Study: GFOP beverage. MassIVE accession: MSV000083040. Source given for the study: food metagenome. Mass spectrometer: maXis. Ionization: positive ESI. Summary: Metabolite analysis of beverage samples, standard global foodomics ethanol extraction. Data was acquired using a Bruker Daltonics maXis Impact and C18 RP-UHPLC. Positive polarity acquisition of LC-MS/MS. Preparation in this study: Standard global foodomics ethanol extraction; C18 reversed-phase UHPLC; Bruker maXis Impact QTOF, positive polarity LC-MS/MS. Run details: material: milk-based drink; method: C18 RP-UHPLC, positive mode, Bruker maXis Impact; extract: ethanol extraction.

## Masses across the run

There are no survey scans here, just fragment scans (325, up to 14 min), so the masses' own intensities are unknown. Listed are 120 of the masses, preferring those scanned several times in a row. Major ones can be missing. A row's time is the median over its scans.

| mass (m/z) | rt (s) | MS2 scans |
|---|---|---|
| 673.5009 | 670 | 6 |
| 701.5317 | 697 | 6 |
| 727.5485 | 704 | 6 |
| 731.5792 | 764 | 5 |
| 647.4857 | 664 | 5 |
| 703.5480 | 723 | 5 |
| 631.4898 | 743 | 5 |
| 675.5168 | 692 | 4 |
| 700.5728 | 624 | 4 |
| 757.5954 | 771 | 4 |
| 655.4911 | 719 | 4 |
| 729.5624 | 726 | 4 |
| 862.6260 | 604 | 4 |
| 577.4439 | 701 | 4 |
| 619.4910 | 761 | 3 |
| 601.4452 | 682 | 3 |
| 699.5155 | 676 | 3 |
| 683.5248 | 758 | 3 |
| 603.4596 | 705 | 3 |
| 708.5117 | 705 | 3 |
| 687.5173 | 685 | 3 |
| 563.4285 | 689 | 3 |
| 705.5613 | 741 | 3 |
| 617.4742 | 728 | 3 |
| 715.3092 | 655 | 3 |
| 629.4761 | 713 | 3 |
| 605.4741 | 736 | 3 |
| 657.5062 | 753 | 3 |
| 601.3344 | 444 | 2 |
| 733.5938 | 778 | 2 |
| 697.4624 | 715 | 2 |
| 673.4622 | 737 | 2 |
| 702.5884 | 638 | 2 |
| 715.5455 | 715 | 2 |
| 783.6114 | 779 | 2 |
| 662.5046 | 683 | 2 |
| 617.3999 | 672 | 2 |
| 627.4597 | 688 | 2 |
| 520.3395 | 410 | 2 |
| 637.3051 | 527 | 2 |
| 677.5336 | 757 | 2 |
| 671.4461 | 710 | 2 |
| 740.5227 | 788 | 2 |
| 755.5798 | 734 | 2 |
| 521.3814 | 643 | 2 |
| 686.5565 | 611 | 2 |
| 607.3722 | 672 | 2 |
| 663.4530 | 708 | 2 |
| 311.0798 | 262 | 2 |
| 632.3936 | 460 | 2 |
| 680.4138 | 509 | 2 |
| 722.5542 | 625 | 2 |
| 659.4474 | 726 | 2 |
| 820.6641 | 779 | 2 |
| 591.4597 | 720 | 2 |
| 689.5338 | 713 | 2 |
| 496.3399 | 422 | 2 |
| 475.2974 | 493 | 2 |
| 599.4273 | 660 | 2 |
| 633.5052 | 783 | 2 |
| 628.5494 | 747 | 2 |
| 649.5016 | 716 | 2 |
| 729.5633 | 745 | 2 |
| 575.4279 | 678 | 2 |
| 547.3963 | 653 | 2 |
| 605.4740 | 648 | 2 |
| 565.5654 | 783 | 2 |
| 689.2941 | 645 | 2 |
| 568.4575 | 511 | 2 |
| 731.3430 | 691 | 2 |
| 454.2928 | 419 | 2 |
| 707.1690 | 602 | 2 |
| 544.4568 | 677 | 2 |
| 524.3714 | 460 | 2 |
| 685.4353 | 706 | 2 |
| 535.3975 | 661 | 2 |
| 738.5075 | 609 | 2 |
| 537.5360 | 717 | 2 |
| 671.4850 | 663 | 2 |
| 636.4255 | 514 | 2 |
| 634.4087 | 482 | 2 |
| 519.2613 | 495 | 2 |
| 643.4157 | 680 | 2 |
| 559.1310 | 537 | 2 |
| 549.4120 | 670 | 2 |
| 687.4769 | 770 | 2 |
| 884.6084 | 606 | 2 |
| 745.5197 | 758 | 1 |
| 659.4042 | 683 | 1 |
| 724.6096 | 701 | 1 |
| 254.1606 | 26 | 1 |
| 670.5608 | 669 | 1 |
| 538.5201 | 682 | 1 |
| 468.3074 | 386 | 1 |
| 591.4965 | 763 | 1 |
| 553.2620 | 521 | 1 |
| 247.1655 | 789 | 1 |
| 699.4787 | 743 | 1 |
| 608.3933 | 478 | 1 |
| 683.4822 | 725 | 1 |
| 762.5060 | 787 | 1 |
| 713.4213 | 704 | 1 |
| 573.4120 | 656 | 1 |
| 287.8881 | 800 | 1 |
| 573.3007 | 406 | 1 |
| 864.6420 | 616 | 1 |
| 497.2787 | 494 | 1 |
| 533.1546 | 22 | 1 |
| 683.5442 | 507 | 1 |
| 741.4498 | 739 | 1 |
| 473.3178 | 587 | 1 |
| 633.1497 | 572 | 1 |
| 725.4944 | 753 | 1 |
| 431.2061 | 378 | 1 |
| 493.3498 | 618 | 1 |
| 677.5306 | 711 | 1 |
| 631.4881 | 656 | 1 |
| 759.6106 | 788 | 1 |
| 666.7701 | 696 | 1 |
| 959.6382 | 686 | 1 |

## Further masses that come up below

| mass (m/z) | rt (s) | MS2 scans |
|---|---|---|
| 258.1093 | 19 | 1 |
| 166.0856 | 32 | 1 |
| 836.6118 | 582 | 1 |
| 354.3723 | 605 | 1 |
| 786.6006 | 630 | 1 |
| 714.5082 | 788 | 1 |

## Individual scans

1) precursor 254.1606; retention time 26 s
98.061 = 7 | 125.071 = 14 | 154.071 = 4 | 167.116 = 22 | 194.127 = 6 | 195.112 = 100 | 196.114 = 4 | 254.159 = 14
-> Tentatively Verpacamide A, NC(N)=NCCCC1NC(=O)C2CCCN2C1=O or a related isomer (C11H19N5O2, [M+H]+). Likely class: Carboxylic acids and derivatives.

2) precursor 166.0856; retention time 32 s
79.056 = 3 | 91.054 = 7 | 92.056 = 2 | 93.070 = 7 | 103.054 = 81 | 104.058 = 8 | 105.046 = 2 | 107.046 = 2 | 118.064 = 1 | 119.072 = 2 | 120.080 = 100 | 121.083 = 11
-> Putatively Phenylalanine (C9H11NO2, [M+H]+): NC(Cc1ccccc1)C(=O)O. Compound class: Organic acids and derivatives > Carboxylic acids and derivatives.

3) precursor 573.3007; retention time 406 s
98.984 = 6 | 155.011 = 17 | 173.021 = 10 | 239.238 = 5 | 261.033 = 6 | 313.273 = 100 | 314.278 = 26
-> Probably LPI 16:0, C25H49O12P, as [M+H]+.

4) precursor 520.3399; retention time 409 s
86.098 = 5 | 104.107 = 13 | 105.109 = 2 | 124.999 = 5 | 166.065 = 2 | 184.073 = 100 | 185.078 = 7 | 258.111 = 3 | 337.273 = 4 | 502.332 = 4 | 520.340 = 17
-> [M+H]+ of LPC 18:2, C26H50NO7P (rule-based lipid annotation). The chain is known only by its carbons and double bonds.

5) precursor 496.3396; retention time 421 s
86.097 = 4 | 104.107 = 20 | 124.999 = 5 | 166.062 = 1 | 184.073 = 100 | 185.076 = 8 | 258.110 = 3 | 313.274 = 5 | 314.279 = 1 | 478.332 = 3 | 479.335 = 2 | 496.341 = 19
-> LPC 16:0, C24H50NO7P, [M+H]+; lysophosphatidylcholine by its class-specific fragments.

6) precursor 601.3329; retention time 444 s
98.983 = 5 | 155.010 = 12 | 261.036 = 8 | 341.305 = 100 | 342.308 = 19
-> Probably LPI 18:0, C27H53O12P, as [M+H]+.

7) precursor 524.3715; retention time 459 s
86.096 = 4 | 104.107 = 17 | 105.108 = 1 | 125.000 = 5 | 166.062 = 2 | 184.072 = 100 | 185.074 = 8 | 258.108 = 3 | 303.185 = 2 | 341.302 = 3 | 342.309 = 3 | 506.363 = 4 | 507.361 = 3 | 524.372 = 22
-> Lipid: LPC 18:0 (C26H54NO7P, [M+H]+).

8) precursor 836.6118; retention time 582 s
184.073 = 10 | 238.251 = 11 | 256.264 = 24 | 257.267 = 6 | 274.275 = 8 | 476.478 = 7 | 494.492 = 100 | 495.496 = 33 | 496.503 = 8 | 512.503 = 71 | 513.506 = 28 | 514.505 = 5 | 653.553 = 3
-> Mass differences fit C12H20O10 to 512.503. Probably Hex2Cer 32:0;O2, C44H85NO13, as [M+H]+.

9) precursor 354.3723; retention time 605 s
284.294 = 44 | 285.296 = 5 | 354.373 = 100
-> Likely amylamine-C18:0, CCCCCCCCCCCCCCCCCC(=O)NCCCCC or a close isomer (C23H47NO, [M+H]+). This scan alone may not settle the call.
Possible structures for C23H47NO [M+H]+ (probability):
  amylamine-C18:0, CCCCCCCCCCCCCCCCCC(=O)NCCCCC: 0.28
  N-(3-methylbutyl)octadecanamide, CCCCCCCCCCCCCCCCCC(=O)NCCC(C)C: 0.04
  not listed: 0.68

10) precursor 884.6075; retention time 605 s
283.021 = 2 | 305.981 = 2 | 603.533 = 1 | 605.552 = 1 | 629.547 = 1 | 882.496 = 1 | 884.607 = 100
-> Probably Hex2Cer 34:1;O2, C46H87NO13, as [M+Na]+. This scan alone may not settle the call.

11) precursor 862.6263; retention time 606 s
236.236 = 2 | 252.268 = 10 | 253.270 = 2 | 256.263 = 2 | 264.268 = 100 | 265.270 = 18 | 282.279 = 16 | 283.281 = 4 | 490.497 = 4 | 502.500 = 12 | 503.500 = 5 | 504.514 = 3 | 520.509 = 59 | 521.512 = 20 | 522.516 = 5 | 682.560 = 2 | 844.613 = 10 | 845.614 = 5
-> Appears at about the same time as scan 10, and together they fit one molecule, C46H87NO13, as [M+Na]+ there and [M+H]+ here. C46H87NO13, seen as [M+H]+: Hex2Cer 18:1;O2/16:0. Double-bond positions are not determined. (dihexosylceramide)

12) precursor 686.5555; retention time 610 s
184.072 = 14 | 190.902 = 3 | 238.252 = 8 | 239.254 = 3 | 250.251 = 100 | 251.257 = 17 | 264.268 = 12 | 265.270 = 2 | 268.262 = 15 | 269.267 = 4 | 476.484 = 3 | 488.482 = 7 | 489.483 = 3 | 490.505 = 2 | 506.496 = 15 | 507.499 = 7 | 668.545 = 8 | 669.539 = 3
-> A weak lead: HexCer 33:1;O2, C39H75NO8, [M+H]+.

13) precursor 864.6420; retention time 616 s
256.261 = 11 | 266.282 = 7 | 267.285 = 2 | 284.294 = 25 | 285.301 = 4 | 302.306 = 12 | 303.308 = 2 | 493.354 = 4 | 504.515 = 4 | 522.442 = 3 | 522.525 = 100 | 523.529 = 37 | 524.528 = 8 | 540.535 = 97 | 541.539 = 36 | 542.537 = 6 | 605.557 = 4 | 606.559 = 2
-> Mass differences fit C12H20O10 to 540.535. A weak lead: Hex2Cer 34:0;O2, C46H89NO13, [M+H]+.

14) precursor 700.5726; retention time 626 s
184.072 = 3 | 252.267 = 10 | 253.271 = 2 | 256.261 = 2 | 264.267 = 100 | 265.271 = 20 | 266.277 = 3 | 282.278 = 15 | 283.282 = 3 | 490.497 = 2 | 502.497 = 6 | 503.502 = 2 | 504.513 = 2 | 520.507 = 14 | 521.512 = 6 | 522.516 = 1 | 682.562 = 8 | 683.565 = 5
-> Fragments are those of a hexosylceramide. Mass fits HexCer 18:1;O2/16:0, C40H77NO8, as [M+H]+. Double-bond positions are not determined.

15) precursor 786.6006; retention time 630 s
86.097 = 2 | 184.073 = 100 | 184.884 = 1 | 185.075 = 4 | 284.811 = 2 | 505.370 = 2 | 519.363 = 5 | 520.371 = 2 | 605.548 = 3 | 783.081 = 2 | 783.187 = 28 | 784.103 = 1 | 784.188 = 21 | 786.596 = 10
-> Fragments are those of a phosphatidylcholine. Mass fits PC 36:2, C44H84NO8P, as [M+H]+. Sum composition; the individual chains are not resolved.

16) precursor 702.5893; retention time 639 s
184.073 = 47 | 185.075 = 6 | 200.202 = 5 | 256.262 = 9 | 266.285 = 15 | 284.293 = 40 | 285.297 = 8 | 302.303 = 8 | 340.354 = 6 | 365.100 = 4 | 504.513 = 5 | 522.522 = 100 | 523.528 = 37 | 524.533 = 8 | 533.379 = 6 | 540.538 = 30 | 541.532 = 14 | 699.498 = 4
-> Level 3: C40H79NO8 | [M+H]+ | HexCer 34:0;O2 or isomer. Sum composition; the individual chains are not resolved. Belongs to hexosylceramide.

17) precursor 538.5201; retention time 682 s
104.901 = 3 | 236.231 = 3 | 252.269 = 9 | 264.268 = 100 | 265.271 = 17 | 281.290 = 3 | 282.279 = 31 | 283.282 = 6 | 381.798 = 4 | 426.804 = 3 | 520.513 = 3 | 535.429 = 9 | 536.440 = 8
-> Level 3: Cer 18:1;O2/16:0 | C34H67NO3 | [M+H]+.

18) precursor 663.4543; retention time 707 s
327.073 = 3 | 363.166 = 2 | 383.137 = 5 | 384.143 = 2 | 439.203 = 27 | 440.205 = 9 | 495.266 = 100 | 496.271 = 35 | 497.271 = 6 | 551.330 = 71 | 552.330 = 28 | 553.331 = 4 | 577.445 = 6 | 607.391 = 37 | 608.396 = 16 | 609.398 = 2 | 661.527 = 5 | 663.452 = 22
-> C42H63O4P, seen as [M+H]+. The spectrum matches Tris(2,4-di-tert-butylphenyl)phosphate, CC(C)(C)c1ccc(OP(=O)(Oc2ccc(C(C)(C)C)cc2C(C)(C)C)Oc2ccc(C(C)(C)C)cc2C(C)(C)C)c(C(C)(C)C)c1 (MSI level 2). Isomers are not excluded. Class: Organic acids and derivatives > Organic phosphoric acids and derivatives.

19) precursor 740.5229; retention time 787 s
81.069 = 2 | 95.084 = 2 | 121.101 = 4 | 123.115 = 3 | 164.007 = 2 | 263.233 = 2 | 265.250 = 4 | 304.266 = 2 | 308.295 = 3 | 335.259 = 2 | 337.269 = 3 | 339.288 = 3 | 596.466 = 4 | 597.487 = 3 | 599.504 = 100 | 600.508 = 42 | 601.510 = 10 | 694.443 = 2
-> [M+H]+ of PE 36:4, C41H74NO8P (rule-based lipid annotation). Only the total of carbons and double bonds is known.

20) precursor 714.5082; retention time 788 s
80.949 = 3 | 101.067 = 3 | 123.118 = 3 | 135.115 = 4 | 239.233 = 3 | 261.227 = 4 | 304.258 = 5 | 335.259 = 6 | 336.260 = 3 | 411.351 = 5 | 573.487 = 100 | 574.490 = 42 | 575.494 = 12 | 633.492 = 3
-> Level 3: PE 34:3 | C39H72NO8P | [M+H]+.

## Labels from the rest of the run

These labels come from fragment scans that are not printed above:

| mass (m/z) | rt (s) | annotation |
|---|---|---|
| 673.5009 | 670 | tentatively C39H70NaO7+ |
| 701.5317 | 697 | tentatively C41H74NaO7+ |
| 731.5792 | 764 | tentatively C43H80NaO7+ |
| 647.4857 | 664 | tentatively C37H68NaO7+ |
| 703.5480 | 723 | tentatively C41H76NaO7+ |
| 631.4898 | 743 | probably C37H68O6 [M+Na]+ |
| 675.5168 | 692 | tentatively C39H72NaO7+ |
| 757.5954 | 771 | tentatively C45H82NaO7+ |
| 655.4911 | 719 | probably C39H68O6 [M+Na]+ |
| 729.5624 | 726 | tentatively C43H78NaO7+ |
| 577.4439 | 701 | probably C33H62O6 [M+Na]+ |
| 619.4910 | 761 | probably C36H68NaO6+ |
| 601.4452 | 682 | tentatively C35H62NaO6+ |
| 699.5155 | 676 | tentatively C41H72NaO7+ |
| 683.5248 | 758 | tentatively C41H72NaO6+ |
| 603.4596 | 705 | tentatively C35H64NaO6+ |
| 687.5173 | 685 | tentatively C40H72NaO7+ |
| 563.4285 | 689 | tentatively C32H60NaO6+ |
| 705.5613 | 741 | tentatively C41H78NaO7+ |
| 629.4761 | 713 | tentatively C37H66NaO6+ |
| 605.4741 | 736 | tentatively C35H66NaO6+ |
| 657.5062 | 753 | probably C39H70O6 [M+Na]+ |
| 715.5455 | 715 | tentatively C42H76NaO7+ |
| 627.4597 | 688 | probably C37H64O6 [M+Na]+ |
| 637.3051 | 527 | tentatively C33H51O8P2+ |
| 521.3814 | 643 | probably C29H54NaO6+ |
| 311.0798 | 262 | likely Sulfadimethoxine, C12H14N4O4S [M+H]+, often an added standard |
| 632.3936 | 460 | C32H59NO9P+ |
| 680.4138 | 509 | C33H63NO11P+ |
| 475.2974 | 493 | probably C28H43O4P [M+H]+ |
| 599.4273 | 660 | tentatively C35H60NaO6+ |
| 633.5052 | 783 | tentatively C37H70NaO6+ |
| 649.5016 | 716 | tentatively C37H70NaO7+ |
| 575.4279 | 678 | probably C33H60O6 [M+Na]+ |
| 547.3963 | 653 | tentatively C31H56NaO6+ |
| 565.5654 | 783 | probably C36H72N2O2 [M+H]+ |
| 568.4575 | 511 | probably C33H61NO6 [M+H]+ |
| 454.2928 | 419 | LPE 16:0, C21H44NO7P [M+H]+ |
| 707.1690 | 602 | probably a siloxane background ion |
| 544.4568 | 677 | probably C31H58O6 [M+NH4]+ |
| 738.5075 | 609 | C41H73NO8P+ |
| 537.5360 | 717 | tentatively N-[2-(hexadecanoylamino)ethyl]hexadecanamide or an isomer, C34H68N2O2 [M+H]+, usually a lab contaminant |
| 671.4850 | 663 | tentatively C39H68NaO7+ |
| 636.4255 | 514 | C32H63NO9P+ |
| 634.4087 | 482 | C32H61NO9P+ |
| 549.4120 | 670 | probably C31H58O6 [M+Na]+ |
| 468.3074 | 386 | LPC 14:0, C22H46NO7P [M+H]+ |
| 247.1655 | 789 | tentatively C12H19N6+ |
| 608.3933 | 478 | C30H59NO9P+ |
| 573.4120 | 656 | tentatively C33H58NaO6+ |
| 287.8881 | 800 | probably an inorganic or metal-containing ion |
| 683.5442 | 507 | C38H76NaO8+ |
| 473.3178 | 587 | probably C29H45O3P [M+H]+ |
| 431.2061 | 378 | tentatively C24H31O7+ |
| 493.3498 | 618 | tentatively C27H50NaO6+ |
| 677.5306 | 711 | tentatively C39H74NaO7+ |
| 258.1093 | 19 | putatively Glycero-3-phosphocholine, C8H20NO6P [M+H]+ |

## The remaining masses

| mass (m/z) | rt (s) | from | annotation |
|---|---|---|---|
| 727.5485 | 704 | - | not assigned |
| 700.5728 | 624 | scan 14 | HexCer 18:1;O2/16:0, C40H77NO8 [M+H]+ |
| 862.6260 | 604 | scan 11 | putatively Hex2Cer 18:1;O2/16:0, C46H87NO13 [M+H]+ |
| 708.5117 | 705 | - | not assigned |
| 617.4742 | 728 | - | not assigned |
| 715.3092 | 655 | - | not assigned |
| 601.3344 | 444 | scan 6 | likely LPI 18:0, C27H53O12P [M+H]+ |
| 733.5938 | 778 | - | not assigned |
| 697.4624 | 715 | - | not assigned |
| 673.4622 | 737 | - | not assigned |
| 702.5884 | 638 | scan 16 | tentatively HexCer 34:0;O2 or an isomer, C40H79NO8 [M+H]+ |
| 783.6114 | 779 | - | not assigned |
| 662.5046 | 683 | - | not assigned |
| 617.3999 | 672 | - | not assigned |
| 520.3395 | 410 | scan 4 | LPC 18:2, C26H50NO7P [M+H]+ |
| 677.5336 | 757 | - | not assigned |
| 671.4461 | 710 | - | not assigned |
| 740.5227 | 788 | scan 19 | PE 36:4, C41H74NO8P [M+H]+ |
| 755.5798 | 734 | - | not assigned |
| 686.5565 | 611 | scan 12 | tentatively HexCer 33:1;O2, C39H75NO8 [M+H]+ |
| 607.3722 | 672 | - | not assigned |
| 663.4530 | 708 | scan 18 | putatively Tris(2,4-di-tert-butylphenyl)phosphate, C42H63O4P [M+H]+, usually a lab contaminant |
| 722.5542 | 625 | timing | probably [M+Na]+ of the molecule that gives 700.5728 (HexCer 18:1;O2/16:0) |
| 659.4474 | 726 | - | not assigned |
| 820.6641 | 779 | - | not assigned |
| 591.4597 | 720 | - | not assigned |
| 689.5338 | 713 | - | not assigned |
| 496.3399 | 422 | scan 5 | LPC 16:0, C24H50NO7P [M+H]+ |
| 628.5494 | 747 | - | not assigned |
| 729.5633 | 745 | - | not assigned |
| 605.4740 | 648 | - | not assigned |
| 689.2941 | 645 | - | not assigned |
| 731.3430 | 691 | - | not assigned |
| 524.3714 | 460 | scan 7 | LPC 18:0, C26H54NO7P [M+H]+ |
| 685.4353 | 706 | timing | probably [M+Na]+ of the molecule that gives 663.4530 (putatively Tris(2,4-di-tert-butylphenyl)phosphate), usually a lab contaminant |
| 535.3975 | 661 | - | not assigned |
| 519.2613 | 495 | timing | probably [M+2Na-H]+ of the molecule that gives 475.2974 (C28H43O4P) |
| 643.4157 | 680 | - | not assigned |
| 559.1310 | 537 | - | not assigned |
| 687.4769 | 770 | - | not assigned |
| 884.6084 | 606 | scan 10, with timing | probably [M+Na]+ of the molecule that gives 862.6260 (putatively Hex2Cer 18:1;O2/16:0) |
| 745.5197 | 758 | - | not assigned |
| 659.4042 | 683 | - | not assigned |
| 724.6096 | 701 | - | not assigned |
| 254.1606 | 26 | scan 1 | tentatively Verpacamide A or an isomer, C11H19N5O2 [M+H]+ |
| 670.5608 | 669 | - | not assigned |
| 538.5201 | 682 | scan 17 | Cer 18:1;O2/16:0, C34H67NO3 [M+H]+ |
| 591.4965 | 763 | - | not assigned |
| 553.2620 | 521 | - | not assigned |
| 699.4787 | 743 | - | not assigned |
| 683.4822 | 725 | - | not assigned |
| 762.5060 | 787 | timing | probably [M+Na]+ of the molecule that gives 740.5227 (PE 36:4) |
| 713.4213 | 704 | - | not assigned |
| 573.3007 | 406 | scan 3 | likely LPI 16:0, C25H49O12P [M+H]+ |
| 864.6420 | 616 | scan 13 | tentatively Hex2Cer 34:0;O2, C46H89NO13 [M+H]+ |
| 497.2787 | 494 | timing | probably [M+Na]+ of the molecule that gives 475.2974 (C28H43O4P) |
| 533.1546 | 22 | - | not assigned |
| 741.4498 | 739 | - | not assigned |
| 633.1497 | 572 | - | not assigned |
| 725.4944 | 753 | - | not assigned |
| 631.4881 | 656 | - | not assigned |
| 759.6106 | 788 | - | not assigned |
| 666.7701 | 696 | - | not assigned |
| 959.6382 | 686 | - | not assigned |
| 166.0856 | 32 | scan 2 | putatively Phenylalanine, C9H11NO2 [M+H]+ |
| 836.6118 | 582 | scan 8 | likely Hex2Cer 32:0;O2, C44H85NO13 [M+H]+ |
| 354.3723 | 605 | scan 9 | likely amylamine-C18:0 or an isomer, C23H47NO [M+H]+ |
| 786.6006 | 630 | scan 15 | PC 36:2, C44H84NO8P [M+H]+ |
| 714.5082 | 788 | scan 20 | PE 34:3, C39H72NO8P [M+H]+ |

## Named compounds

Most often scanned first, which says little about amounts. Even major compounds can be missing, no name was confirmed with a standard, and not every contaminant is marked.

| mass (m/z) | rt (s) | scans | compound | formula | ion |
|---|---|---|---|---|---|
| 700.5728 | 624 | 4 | HexCer 18:1;O2/16:0 | C40H77NO8 | [M+H]+ |
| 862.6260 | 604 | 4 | putatively Hex2Cer 18:1;O2/16:0 | C46H87NO13 | [M+H]+ |
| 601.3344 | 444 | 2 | likely LPI 18:0 | C27H53O12P | [M+H]+ |
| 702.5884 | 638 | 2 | tentatively HexCer 34:0;O2 or an isomer | C40H79NO8 | [M+H]+ |
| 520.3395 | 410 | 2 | LPC 18:2 | C26H50NO7P | [M+H]+ |
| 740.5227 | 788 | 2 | PE 36:4 | C41H74NO8P | [M+H]+ |
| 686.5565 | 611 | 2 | tentatively HexCer 33:1;O2 | C39H75NO8 | [M+H]+ |
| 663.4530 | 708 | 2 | putatively Tris(2,4-di-tert-butylphenyl)phosphate, usually a lab contaminant | C42H63O4P | [M+H]+ |
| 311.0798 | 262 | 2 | likely Sulfadimethoxine, often an added standard | C12H14N4O4S | [M+H]+ |
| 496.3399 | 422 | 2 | LPC 16:0 | C24H50NO7P | [M+H]+ |
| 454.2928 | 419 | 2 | LPE 16:0 | C21H44NO7P | [M+H]+ |
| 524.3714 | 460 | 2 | LPC 18:0 | C26H54NO7P | [M+H]+ |
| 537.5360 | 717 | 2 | tentatively N-[2-(hexadecanoylamino)ethyl]hexadecanamide or an isomer, usually a lab contaminant | C34H68N2O2 | [M+H]+ |
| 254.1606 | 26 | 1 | tentatively Verpacamide A or an isomer | C11H19N5O2 | [M+H]+ |
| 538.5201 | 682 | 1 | Cer 18:1;O2/16:0 | C34H67NO3 | [M+H]+ |
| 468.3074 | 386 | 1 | LPC 14:0 | C22H46NO7P | [M+H]+ |
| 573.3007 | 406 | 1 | likely LPI 16:0 | C25H49O12P | [M+H]+ |
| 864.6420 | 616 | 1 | tentatively Hex2Cer 34:0;O2 | C46H89NO13 | [M+H]+ |
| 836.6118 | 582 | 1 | likely Hex2Cer 32:0;O2 | C44H85NO13 | [M+H]+ |
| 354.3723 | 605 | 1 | likely amylamine-C18:0 or an isomer | C23H47NO | [M+H]+ |
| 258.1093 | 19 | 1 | putatively Glycero-3-phosphocholine | C8H20NO6P | [M+H]+ |
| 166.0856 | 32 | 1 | putatively Phenylalanine | C9H11NO2 | [M+H]+ |
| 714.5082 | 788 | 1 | PE 34:3 | C39H72NO8P | [M+H]+ |
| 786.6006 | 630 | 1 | PC 36:2 | C44H84NO8P | [M+H]+ |